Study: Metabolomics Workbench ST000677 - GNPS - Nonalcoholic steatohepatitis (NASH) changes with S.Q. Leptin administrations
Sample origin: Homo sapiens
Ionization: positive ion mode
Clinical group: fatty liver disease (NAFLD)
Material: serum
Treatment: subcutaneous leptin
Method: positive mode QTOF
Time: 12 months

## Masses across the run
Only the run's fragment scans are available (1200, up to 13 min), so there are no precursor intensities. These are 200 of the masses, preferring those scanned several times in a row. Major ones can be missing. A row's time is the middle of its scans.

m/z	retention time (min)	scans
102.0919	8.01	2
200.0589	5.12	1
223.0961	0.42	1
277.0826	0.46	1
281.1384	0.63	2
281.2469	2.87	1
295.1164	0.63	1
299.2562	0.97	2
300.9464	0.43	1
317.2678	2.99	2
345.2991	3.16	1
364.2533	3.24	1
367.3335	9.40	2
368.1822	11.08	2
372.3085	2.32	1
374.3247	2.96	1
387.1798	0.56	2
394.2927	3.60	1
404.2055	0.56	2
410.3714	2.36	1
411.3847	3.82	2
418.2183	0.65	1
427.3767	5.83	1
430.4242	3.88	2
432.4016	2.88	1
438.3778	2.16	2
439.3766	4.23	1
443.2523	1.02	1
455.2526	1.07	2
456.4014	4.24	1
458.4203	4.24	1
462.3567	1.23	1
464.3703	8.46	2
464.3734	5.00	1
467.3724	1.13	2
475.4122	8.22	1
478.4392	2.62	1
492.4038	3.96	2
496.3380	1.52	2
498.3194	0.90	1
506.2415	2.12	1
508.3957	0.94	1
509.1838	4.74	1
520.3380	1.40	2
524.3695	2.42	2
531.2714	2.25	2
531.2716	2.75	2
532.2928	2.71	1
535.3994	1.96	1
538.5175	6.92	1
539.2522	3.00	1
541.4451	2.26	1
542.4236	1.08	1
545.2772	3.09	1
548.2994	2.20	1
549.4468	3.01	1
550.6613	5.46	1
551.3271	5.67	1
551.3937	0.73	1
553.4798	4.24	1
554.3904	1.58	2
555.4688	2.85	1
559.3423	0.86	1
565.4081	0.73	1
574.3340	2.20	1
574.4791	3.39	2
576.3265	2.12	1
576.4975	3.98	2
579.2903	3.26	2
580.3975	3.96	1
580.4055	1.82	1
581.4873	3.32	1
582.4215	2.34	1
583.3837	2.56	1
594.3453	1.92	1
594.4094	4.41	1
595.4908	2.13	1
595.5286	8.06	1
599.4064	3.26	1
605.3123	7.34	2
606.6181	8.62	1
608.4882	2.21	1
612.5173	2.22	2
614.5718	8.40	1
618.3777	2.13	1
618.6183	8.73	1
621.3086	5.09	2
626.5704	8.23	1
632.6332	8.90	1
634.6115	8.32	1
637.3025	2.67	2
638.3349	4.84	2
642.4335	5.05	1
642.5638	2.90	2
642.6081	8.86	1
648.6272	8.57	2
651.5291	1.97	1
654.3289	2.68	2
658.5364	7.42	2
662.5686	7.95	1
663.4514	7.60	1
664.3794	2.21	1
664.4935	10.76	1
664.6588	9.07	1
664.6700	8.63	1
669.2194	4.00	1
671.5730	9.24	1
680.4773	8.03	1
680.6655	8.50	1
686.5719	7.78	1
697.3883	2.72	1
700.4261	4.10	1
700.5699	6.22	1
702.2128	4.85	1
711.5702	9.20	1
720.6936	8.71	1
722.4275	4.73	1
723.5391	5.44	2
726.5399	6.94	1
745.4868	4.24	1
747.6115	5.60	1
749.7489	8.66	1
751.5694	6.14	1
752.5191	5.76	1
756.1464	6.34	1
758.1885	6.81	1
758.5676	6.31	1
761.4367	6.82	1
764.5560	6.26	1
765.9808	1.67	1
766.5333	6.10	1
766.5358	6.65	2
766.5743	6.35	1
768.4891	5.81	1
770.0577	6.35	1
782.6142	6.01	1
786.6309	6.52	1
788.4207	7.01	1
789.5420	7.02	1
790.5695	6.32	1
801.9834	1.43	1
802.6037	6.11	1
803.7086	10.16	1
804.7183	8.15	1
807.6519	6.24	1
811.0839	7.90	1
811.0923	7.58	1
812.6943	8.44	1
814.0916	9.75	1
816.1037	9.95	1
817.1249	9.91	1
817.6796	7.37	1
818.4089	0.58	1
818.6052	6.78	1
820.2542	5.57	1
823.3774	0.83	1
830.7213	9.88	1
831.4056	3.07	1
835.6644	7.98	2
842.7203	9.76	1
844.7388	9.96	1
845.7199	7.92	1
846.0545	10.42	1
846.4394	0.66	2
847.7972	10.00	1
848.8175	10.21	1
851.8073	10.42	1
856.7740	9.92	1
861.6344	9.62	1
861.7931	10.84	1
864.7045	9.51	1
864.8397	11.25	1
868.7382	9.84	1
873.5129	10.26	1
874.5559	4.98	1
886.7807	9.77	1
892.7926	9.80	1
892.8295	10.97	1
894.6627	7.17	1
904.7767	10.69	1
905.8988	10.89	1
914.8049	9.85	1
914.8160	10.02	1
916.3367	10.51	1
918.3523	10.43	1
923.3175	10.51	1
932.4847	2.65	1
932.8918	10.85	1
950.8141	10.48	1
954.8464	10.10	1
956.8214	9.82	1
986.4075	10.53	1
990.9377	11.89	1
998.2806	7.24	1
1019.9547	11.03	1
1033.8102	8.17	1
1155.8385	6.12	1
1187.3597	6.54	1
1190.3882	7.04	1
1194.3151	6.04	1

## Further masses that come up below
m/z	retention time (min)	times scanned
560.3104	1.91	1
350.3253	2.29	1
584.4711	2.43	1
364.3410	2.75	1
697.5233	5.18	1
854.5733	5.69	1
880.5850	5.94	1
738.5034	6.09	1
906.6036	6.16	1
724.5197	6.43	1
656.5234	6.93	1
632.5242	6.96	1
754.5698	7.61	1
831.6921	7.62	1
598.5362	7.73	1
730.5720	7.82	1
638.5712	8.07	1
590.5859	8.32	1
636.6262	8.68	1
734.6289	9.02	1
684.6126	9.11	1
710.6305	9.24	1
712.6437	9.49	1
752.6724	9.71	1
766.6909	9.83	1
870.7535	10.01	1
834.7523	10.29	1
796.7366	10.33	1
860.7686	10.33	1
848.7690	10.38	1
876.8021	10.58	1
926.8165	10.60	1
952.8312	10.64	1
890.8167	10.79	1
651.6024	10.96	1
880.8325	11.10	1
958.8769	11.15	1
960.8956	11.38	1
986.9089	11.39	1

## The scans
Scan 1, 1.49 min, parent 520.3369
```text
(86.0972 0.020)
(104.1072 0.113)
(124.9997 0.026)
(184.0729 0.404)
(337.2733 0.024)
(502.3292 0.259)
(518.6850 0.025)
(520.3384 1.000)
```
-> lysophosphatidylcholine; LPC 18:2; C26H50NO7P; [M+H]+. Double-bond position and branching are not determined.
Annotated peaks: 86.0972: C5H12N+; 104.1072: C5H14NO+; 124.9997: C2H6O4P+; 184.0729: C5H15NO4P+; 337.2733: C21H37O3+ (loss of C5H14NO4P); 502.3292: C26H49NO6P+ (loss of H2O); 520.3384: C26H51NO7P+ precursor

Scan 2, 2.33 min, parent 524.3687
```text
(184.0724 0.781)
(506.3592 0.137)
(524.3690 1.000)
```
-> lysophosphatidylcholine; LPC 18:0; C26H54NO7P; [M+H]+.
Annotated peaks: 184.0724: C5H15NO4P+; 506.3592: C26H53NO6P+ (loss of H2O); 524.3690: C26H55NO7P+ precursor

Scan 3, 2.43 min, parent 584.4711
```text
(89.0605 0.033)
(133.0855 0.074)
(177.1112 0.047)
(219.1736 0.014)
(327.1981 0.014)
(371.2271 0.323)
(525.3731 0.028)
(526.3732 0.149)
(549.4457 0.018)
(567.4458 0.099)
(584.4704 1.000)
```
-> Tentatively CCCCCCCCCCCCCCOCCOCCOCCOCCOCCOCCOCCOCCO or a related isomer (C30H62O9, [M+NH4]+). Confidence 0.51.
Annotated peaks: 89.0605: C4H9O2+; 133.0855: C6H13O3+; 177.1112: C8H17O4+; 219.1736: C15H23O+; 371.2271: C16H35O9+; 567.4458: C30H63O9+ (loss of NH3); 584.4704: C30H66NO9+ precursor
Chance of each structure for C30H62O9 [M+NH4]+: 39% CCCCCCCCCCCCCCOCCOCCOCCOCCOCCOCCOCCOCCO; 5% CCCCCCCCCCCCC(C)OCCOCCOCCOCCOCCOCCOCCOCCO (in silico); 56% not listed

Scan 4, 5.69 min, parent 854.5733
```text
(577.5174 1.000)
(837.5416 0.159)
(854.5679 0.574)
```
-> Fragments are those of a phosphatidylinositol. Mass fits PI 34:1, C43H81O13P, as [M+NH4]+.
Annotated peaks: 577.5174: C37H69O4+; 837.5416: C43H82O13P+ (loss of NH3); 854.5679: C43H85NO13P+ precursor

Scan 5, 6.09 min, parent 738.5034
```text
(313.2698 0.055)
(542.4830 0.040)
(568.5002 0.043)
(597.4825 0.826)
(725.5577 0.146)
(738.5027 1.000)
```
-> Level 3: PE 36:5 | C41H72NO8P | [M+H]+. Sum composition; the individual chains are not resolved.

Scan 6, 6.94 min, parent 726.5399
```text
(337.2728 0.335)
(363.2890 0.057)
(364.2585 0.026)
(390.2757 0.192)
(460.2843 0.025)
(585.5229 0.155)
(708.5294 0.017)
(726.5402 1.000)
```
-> [M+H]+ of PE O-36:4, C41H76NO7P. Confidence 0.99.
Annotated peaks: 337.2728: C21H37O3+; 363.2890: C23H39O3+; 364.2585: C18H39NO4P+; 460.2843: C23H43NO6P+; 585.5229: C39H69O3+ (loss of C2H8NO4P); 708.5294: C41H75NO6P+ (loss of H2O); 726.5402: C41H77NO7P+ precursor

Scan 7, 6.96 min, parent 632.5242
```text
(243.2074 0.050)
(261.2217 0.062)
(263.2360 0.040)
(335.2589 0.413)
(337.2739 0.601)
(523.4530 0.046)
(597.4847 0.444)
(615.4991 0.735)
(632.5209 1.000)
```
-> The fragments point to diacylglycerol: DG 18:2_18:3, C39H66O5, [M+NH4]+.
Annotated peaks: 261.2217: C18H29O+; 263.2360: C18H31O+; 335.2589: C21H35O3+; 337.2739: C21H37O3+; 523.4530: C36H59O2+; 597.4847: C39H65O4+ (loss of H2O + NH3); 615.4991: C39H67O5+ (loss of NH3); 632.5209: C39H70NO5+ precursor

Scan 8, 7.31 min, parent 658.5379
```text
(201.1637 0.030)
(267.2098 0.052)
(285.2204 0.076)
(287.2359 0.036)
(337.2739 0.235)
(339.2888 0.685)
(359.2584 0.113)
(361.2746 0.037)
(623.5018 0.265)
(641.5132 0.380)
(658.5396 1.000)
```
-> diacylglycerol; DG 38:6; C41H68O5; [M+NH4]+.
Annotated peaks: 201.1637: C15H21+; 267.2098: C20H27+; 285.2204: C20H29O+; 287.2359: C20H31O+; 337.2739: C21H37O3+; 339.2888: C21H39O3+; 359.2584: C23H35O3+; 361.2746: C23H37O3+; 623.5018: C41H67O4+ (loss of H2O + NH3); 641.5132: C41H69O5+ (loss of NH3); 658.5396: C41H72NO5+ precursor

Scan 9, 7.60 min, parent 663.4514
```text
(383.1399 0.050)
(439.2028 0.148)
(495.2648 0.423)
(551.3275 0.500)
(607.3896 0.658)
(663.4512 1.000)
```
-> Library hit: Tris(2,4-di-tert-butylphenyl)phosphate; C42H63O4P; [M+H]+; CC(C)(C)c1ccc(OP(=O)(Oc2ccc(C(C)(C)C)cc2C(C)(C)C)Oc2ccc(C(C)(C)C)cc2C(C)(C)C)c(C(C)(C)C)c1.
Annotated peaks: 383.1399: C22H24O4P+; 439.2028: C26H32O4P+; 495.2648: C30H40O4P+ (loss of C12H24); 551.3275: C34H48O4P+ (loss of C8H16); 607.3896: C38H56O4P+ (loss of C4H8); 663.4512: C42H64O4P+ precursor

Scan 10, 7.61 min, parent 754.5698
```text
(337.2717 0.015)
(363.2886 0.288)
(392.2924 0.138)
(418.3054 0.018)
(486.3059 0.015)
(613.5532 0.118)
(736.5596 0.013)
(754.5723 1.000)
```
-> A weak lead: PE O-38:4, C43H80NO7P, [M+H]+. Confidence 0.60.
Annotated peaks: 337.2717: C21H37O3+; 363.2886: C23H39O3+; 418.3054: C22H45NO4P+; 613.5532: C41H73O3+ (loss of C2H8NO4P); 736.5596: C43H79NO6P+ (loss of H2O); 754.5723: C43H81NO7P+ precursor

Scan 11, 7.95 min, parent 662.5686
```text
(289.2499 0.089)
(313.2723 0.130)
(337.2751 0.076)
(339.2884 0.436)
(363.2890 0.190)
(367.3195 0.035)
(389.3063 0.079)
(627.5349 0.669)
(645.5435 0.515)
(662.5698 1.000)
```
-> [M+NH4]+ of DG 38:4, C41H72O5 (rule-based lipid annotation).
Annotated peaks: 289.2499: C20H33O+; 313.2723: C19H37O3+; 339.2884: C21H39O3+; 363.2890: C23H39O3+; 367.3195: C23H43O3+; 389.3063: C25H41O3+; 627.5349: C41H71O4+ (loss of H2O + NH3); 645.5435: C41H73O5+ (loss of NH3); 662.5698: C41H76NO5+ precursor

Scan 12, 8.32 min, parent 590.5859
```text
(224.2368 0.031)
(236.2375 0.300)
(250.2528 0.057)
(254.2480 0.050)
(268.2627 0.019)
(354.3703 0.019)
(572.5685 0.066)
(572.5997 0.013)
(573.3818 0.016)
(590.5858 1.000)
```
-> A weak lead: Cer 39:1;O2, C39H77NO3, [M+H-H2O]+. Confidence 0.56.
Annotated peaks: 224.2368: C15H30N+; 236.2375: C16H30N+; 250.2528: C17H32N+; 254.2480: C16H32NO+; 268.2627: C17H34NO+; 354.3703: C23H48NO+; 590.5858: C39H76NO2+ precursor

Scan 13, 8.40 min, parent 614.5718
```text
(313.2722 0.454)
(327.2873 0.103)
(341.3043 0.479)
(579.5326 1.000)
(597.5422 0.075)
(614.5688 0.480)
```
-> diacylglycerol; DG 16:0_18:0; C37H72O5; [M+NH4]+. Branching and the place of the chain on the backbone are not determined.
Annotated peaks: 313.2722: C19H37O3+; 327.2873: C20H39O3+; 341.3043: C21H41O3+; 579.5326: C37H71O4+ (loss of H2O + NH3); 597.5422: C37H73O5+ (loss of NH3); 614.5688: C37H76NO5+ precursor

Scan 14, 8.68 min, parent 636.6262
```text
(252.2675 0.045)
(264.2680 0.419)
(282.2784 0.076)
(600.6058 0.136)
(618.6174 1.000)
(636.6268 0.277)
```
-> Lipid: Cer 18:1;O2/23:0 (C41H81NO3, [M+H]+). Double-bond positions are not determined.
Annotated peaks: 252.2675: C17H34N+; 264.2680: C18H34N+; 282.2784: C18H36NO+; 600.6058: C41H78NO+ (loss of 2 H2O); 618.6174: C41H80NO2+ (loss of H2O); 636.6268: C41H82NO3+ precursor

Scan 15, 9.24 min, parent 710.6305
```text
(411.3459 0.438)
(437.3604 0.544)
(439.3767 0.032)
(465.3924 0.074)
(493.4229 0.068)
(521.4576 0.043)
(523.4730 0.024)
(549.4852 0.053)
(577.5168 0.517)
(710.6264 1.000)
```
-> triacylglycerol; TG 40:1; C43H80O6; [M+NH4]+.
Annotated peaks: 411.3459: C25H47O4+; 437.3604: C27H49O4+; 439.3767: C27H51O4+; 465.3924: C29H53O4+; 493.4229: C31H57O4+; 521.4576: C33H61O4+ (loss of C10H23NO2); 523.4730: C33H63O4+ (loss of C10H21NO2); 549.4852: C35H65O4+ (loss of C8H19NO2); 577.5168: C37H69O4+ (loss of C6H15NO2); 710.6264: C43H84NO6+ precursor

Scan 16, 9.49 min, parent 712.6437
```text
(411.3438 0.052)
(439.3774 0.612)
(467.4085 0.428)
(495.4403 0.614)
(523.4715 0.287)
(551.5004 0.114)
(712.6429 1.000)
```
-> Lipid: TG 40:0 (C43H82O6, [M+NH4]+).
Annotated peaks: 411.3438: C25H47O4+; 439.3774: C27H51O4+; 467.4085: C29H55O4+; 495.4403: C31H59O4+; 523.4715: C33H63O4+ (loss of C10H23NO2); 551.5004: C35H67O4+ (loss of C8H19NO2); 712.6429: C43H86NO6+ precursor

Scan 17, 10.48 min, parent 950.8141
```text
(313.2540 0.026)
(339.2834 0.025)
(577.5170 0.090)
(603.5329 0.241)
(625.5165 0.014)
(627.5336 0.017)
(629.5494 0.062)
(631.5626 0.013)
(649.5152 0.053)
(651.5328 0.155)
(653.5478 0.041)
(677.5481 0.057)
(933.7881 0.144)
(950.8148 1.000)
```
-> Lipid: TG 58:7 (C61H104O6, [M+NH4]+).
Annotated peaks: 313.2540: C22H33O+; 577.5170: C37H69O4+; 603.5329: C39H71O4+; 625.5165: C41H69O4+; 627.5336: C41H71O4+; 629.5494: C41H73O4+; 631.5626: C41H75O4+; 649.5152: C43H69O4+; 651.5328: C43H71O4+; 653.5478: C43H73O4+; 677.5481: C45H73O4+; 933.7881: C61H105O6+ (loss of NH3); 950.8148: C61H108NO6+ precursor

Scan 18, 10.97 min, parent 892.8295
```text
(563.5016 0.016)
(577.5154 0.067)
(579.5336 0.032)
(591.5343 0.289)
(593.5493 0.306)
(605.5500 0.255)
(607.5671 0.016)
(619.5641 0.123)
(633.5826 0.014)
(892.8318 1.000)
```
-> triacylglycerol; TG 53:1; C56H106O6; [M+NH4]+. Only the total of carbons and double bonds is known.
Annotated peaks: 563.5016: C36H67O4+; 577.5154: C37H69O4+; 579.5336: C37H71O4+; 591.5343: C38H71O4+; 593.5493: C38H73O4+; 605.5500: C39H73O4+; 607.5671: C39H75O4+; 619.5641: C40H75O4+; 633.5826: C41H77O4+; 892.8318: C56H110NO6+ precursor

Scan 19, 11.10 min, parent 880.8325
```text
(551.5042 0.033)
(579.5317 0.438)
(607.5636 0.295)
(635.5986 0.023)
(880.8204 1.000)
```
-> [M+NH4]+ of TG 52:0, C55H106O6 (rule-based lipid annotation).
Annotated peaks: 551.5042: C35H67O4+; 579.5317: C37H71O4+; 607.5636: C39H75O4+; 635.5986: C41H79O4+; 880.8204: C55H110NO6+ precursor

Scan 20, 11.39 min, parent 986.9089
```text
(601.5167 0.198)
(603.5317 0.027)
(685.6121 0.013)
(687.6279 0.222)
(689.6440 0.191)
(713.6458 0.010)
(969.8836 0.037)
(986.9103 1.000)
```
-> Lipid: TG 60:3 (C63H116O6, [M+NH4]+).
Annotated peaks: 601.5167: C39H69O4+; 603.5317: C39H71O4+; 685.6121: C45H81O4+; 687.6279: C45H83O4+; 689.6440: C45H85O4+; 713.6458: C47H85O4+; 969.8836: C63H117O6+ (loss of NH3); 986.9103: C63H120NO6+ precursor

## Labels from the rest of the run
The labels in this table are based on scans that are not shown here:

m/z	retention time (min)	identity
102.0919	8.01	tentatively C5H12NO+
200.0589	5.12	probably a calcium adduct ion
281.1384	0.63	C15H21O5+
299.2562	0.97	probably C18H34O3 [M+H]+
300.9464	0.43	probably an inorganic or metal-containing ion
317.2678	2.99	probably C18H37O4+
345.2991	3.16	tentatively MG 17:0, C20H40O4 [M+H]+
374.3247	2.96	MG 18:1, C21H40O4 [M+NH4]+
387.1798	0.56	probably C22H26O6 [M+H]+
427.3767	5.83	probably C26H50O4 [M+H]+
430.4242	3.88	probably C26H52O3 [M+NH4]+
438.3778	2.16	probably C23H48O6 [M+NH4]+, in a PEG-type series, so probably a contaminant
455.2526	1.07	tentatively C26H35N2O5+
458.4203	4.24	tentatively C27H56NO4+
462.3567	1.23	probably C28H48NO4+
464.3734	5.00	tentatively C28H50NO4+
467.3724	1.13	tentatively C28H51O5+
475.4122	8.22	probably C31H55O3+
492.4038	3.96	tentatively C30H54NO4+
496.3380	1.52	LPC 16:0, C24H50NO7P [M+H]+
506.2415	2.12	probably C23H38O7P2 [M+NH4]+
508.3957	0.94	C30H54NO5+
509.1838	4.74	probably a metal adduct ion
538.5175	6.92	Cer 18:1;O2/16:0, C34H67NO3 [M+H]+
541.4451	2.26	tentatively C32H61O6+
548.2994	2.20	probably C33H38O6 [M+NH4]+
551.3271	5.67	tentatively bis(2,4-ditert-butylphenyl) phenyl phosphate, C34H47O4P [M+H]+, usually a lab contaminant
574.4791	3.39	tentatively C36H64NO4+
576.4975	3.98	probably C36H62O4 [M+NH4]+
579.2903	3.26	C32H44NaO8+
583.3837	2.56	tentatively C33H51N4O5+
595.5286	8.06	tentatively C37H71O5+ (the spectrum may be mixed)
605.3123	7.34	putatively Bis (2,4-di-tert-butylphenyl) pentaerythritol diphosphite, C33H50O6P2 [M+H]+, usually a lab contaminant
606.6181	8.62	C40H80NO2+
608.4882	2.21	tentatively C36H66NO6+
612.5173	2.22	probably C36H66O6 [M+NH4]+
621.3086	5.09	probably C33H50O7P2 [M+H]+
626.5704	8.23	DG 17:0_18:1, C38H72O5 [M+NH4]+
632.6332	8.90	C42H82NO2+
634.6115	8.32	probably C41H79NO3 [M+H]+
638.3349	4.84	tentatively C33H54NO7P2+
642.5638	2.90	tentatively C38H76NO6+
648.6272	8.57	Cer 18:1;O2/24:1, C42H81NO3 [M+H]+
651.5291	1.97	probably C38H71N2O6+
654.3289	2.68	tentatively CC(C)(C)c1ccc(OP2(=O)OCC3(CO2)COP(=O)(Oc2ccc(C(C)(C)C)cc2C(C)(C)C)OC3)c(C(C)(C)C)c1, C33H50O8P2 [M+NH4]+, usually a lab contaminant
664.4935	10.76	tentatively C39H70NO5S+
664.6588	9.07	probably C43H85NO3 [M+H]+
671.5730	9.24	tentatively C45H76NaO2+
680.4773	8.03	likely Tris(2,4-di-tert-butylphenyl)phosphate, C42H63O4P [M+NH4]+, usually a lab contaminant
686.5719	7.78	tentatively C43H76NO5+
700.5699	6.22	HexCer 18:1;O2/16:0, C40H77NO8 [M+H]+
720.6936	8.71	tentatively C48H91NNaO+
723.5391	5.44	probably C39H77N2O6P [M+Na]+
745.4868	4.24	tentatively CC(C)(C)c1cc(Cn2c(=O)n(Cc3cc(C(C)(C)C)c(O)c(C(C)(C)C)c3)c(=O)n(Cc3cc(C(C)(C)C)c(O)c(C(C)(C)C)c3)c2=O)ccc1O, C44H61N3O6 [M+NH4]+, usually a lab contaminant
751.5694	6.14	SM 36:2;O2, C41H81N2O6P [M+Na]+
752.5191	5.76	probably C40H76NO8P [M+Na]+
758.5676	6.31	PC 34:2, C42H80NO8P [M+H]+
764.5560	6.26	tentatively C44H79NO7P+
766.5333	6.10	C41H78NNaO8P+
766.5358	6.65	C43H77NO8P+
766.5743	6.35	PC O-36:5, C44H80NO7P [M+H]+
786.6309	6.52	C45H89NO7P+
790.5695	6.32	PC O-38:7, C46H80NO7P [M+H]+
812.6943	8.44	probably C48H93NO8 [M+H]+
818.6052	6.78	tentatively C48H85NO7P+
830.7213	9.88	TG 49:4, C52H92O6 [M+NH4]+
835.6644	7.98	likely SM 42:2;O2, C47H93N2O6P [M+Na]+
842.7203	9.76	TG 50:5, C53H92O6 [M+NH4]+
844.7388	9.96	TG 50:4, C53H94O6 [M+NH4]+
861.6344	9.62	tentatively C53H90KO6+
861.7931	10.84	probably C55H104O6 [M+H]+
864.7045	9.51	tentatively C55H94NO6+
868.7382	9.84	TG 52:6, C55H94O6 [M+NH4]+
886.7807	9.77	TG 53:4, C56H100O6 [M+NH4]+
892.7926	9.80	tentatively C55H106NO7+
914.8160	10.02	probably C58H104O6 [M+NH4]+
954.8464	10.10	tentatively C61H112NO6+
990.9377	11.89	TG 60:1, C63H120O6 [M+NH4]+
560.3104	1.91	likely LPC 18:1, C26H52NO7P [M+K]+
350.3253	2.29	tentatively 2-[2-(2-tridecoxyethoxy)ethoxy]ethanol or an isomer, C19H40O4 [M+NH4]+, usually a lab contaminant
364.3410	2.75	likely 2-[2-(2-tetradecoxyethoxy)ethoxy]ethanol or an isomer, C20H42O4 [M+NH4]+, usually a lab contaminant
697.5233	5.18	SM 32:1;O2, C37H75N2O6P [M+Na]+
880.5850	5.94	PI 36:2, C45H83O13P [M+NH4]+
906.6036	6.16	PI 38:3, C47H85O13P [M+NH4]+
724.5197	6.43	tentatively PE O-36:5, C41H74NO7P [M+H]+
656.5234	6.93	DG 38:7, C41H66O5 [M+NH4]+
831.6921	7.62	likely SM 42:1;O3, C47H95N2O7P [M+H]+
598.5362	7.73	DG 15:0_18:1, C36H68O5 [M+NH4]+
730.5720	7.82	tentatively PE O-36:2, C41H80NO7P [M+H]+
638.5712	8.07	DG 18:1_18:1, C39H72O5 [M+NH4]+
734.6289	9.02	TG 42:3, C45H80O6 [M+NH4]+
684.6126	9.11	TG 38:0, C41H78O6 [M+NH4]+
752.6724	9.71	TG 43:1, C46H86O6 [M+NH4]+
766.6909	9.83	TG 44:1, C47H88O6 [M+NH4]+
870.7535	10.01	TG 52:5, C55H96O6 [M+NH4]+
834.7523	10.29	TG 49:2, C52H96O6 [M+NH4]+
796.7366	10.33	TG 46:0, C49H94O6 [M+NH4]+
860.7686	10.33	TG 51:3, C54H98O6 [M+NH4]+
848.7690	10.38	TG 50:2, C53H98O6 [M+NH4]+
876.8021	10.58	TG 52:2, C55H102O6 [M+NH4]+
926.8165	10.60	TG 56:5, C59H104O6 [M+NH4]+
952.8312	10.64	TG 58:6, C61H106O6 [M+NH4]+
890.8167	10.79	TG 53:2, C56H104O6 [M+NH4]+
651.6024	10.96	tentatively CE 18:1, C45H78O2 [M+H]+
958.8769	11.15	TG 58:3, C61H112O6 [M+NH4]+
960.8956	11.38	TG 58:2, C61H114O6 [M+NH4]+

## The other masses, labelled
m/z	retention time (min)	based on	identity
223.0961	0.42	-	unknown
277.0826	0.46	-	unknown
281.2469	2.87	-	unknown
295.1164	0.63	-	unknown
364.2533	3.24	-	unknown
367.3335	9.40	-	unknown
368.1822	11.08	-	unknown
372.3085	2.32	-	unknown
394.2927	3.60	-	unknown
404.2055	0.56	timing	probably [M+NH4]+ of the molecule that gives 387.1798 (C22H26O6)
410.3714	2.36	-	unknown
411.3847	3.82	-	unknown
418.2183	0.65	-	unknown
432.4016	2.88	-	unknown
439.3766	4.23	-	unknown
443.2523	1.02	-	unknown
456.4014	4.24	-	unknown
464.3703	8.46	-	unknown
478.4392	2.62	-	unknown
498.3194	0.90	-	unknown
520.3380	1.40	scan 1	LPC 18:2, C26H50NO7P [M+H]+
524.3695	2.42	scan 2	LPC 18:0, C26H54NO7P [M+H]+
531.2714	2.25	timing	probably [M+H]+ of the molecule that gives 548.2994 (C33H38O6)
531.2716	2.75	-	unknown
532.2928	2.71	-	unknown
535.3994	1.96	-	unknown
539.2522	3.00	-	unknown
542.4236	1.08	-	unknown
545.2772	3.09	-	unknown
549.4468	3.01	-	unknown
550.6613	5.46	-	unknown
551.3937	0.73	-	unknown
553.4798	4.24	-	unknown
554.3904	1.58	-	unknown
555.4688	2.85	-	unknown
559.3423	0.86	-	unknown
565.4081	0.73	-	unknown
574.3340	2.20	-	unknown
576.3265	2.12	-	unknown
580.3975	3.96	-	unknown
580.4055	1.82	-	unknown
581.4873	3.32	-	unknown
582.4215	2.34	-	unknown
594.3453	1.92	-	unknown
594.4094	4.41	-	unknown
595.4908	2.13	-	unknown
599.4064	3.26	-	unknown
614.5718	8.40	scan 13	DG 16:0_18:0, C37H72O5 [M+NH4]+
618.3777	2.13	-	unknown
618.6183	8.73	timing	probably [M+H-H2O]+ of the molecule that gives 636.6262 (Cer 18:1;O2/23:0)
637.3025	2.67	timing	probably [M+H]+ of the molecule that gives 654.3289 (C33H50O8P2), usually a lab contaminant
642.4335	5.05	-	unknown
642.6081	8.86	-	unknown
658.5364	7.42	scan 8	DG 38:6, C41H68O5 [M+NH4]+
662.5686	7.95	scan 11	DG 38:4, C41H72O5 [M+NH4]+
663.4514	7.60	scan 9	putatively Tris(2,4-di-tert-butylphenyl)phosphate, C42H63O4P [M+H]+, usually a lab contaminant
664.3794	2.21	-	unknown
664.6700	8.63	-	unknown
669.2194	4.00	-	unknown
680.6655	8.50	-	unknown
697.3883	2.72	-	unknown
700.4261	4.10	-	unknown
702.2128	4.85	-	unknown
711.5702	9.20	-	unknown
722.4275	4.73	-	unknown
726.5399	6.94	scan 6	PE O-36:4, C41H76NO7P [M+H]+
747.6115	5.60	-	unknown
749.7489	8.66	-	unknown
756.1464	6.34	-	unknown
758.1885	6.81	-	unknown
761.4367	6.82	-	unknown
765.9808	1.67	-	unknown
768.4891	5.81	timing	probably [M+K]+ of the molecule that gives 752.5191 (C40H76NO8P)
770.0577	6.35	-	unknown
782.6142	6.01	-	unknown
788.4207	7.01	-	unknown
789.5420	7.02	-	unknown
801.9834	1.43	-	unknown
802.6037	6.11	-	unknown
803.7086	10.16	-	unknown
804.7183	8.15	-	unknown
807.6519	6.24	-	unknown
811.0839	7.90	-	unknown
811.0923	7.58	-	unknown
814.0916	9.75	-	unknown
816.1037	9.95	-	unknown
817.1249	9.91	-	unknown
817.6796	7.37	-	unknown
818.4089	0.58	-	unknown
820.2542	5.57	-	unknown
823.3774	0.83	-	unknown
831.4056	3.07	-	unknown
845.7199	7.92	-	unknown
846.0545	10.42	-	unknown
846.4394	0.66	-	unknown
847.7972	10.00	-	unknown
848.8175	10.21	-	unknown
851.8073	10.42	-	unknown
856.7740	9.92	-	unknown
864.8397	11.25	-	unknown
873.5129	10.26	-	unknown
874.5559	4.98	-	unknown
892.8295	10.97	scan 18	TG 53:1, C56H106O6 [M+NH4]+
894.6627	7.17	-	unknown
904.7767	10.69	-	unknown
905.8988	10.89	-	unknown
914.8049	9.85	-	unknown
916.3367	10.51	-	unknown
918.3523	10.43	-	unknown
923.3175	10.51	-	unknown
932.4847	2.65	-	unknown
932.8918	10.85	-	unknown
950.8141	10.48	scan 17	TG 58:7, C61H104O6 [M+NH4]+
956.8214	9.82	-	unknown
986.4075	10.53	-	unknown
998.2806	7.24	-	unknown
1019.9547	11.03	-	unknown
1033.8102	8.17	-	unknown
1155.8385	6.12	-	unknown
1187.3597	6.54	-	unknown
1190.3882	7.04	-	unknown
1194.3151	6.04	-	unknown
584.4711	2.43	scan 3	tentatively CCCCCCCCCCCCCCOCCOCCOCCOCCOCCOCCOCCOCCO or an isomer, C30H62O9 [M+NH4]+, usually a lab contaminant
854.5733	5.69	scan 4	PI 34:1, C43H81O13P [M+NH4]+
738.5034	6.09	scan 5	PE 36:5, C41H72NO8P [M+H]+
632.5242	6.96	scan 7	DG 18:2_18:3, C39H66O5 [M+NH4]+
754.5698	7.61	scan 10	tentatively PE O-38:4, C43H80NO7P [M+H]+
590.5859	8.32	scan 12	tentatively Cer 39:1;O2, C39H77NO3 [M+H-H2O]+
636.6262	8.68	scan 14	Cer 18:1;O2/23:0, C41H81NO3 [M+H]+
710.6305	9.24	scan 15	TG 40:1, C43H80O6 [M+NH4]+
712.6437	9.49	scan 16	TG 40:0, C43H82O6 [M+NH4]+
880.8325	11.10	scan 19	TG 52:0, C55H106O6 [M+NH4]+
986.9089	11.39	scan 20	TG 60:3, C63H116O6 [M+NH4]+

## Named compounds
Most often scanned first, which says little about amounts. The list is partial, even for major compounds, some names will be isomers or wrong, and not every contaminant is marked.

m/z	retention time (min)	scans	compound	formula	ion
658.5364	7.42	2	DG 38:6	C41H68O5	[M+NH4]+
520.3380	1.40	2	LPC 18:2	C26H50NO7P	[M+H]+
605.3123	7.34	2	putatively Bis (2,4-di-tert-butylphenyl) pentaerythritol diphosphite, usually a lab contaminant	C33H50O6P2	[M+H]+
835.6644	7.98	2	likely SM 42:2;O2	C47H93N2O6P	[M+Na]+
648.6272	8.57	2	Cer 18:1;O2/24:1	C42H81NO3	[M+H]+
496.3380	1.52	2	LPC 16:0	C24H50NO7P	[M+H]+
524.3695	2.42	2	LPC 18:0	C26H54NO7P	[M+H]+
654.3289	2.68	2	tentatively CC(C)(C)c1ccc(OP2(=O)OCC3(CO2)COP(=O)(Oc2ccc(C(C)(C)C)cc2C(C)(C)C)OC3)c(C(C)(C)C)c1, usually a lab contaminant	C33H50O8P2	[M+NH4]+
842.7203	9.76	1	TG 50:5	C53H92O6	[M+NH4]+
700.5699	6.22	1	HexCer 18:1;O2/16:0	C40H77NO8	[M+H]+
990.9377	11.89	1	TG 60:1	C63H120O6	[M+NH4]+
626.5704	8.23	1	DG 17:0_18:1	C38H72O5	[M+NH4]+
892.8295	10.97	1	TG 53:1	C56H106O6	[M+NH4]+
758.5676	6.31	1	PC 34:2	C42H80NO8P	[M+H]+
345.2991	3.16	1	tentatively MG 17:0	C20H40O4	[M+H]+
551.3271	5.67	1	tentatively bis(2,4-ditert-butylphenyl) phenyl phosphate, usually a lab contaminant	C34H47O4P	[M+H]+
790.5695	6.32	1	PC O-38:7	C46H80NO7P	[M+H]+
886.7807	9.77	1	TG 53:4	C56H100O6	[M+NH4]+
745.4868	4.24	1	tentatively CC(C)(C)c1cc(Cn2c(=O)n(Cc3cc(C(C)(C)C)c(O)c(C(C)(C)C)c3)c(=O)n(Cc3cc(C(C)(C)C)c(O)c(C(C)(C)C)c3)c2=O)ccc1O, usually a lab contaminant	C44H61N3O6	[M+NH4]+
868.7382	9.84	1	TG 52:6	C55H94O6	[M+NH4]+
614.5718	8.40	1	DG 16:0_18:0	C37H72O5	[M+NH4]+
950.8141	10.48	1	TG 58:7	C61H104O6	[M+NH4]+
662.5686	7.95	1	DG 38:4	C41H72O5	[M+NH4]+
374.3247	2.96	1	MG 18:1	C21H40O4	[M+NH4]+
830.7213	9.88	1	TG 49:4	C52H92O6	[M+NH4]+
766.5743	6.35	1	PC O-36:5	C44H80NO7P	[M+H]+
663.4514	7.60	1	putatively Tris(2,4-di-tert-butylphenyl)phosphate, usually a lab contaminant	C42H63O4P	[M+H]+
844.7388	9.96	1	TG 50:4	C53H94O6	[M+NH4]+
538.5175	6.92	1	Cer 18:1;O2/16:0	C34H67NO3	[M+H]+
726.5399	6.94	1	PE O-36:4	C41H76NO7P	[M+H]+
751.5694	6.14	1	SM 36:2;O2	C41H81N2O6P	[M+Na]+
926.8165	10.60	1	TG 56:5	C59H104O6	[M+NH4]+
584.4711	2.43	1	tentatively CCCCCCCCCCCCCCOCCOCCOCCOCCOCCOCCOCCOCCO or an isomer, usually a lab contaminant	C30H62O9	[M+NH4]+
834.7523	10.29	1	TG 49:2	C52H96O6	[M+NH4]+
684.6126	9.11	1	TG 38:0	C41H78O6	[M+NH4]+
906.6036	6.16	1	PI 38:3	C47H85O13P	[M+NH4]+
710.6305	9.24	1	TG 40:1	C43H80O6	[M+NH4]+
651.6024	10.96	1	tentatively CE 18:1	C45H78O2	[M+H]+
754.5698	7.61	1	tentatively PE O-38:4	C43H80NO7P	[M+H]+
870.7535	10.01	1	TG 52:5	C55H96O6	[M+NH4]+
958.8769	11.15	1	TG 58:3	C61H112O6	[M+NH4]+
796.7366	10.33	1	TG 46:0	C49H94O6	[M+NH4]+
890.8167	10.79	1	TG 53:2	C56H104O6	[M+NH4]+
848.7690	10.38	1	TG 50:2	C53H98O6	[M+NH4]+
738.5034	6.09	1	PE 36:5	C41H72NO8P	[M+H]+
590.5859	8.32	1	tentatively Cer 39:1;O2	C39H77NO3	[M+H-H2O]+
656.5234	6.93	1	DG 38:7	C41H66O5	[M+NH4]+
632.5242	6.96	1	DG 18:2_18:3	C39H66O5	[M+NH4]+
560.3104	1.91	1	likely LPC 18:1	C26H52NO7P	[M+K]+
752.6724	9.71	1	TG 43:1	C46H86O6	[M+NH4]+
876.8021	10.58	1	TG 52:2	C55H102O6	[M+NH4]+
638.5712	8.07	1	DG 18:1_18:1	C39H72O5	[M+NH4]+
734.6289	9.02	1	TG 42:3	C45H80O6	[M+NH4]+
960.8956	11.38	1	TG 58:2	C61H114O6	[M+NH4]+
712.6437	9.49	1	TG 40:0	C43H82O6	[M+NH4]+
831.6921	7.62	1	likely SM 42:1;O3	C47H95N2O7P	[M+H]+
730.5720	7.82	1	tentatively PE O-36:2	C41H80NO7P	[M+H]+
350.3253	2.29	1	tentatively 2-[2-(2-tridecoxyethoxy)ethoxy]ethanol or an isomer, usually a lab contaminant	C19H40O4	[M+NH4]+
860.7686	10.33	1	TG 51:3	C54H98O6	[M+NH4]+
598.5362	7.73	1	DG 15:0_18:1	C36H68O5	[M+NH4]+
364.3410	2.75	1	likely 2-[2-(2-tetradecoxyethoxy)ethoxy]ethanol or an isomer, usually a lab contaminant	C20H42O4	[M+NH4]+
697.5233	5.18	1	SM 32:1;O2	C37H75N2O6P	[M+Na]+
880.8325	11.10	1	TG 52:0	C55H106O6	[M+NH4]+
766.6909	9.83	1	TG 44:1	C47H88O6	[M+NH4]+
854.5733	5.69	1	PI 34:1	C43H81O13P	[M+NH4]+
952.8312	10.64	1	TG 58:6	C61H106O6	[M+NH4]+
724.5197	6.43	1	tentatively PE O-36:5	C41H74NO7P	[M+H]+
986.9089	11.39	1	TG 60:3	C63H116O6	[M+NH4]+
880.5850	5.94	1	PI 36:2	C45H83O13P	[M+NH4]+
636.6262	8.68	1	Cer 18:1;O2/23:0	C41H81NO3	[M+H]+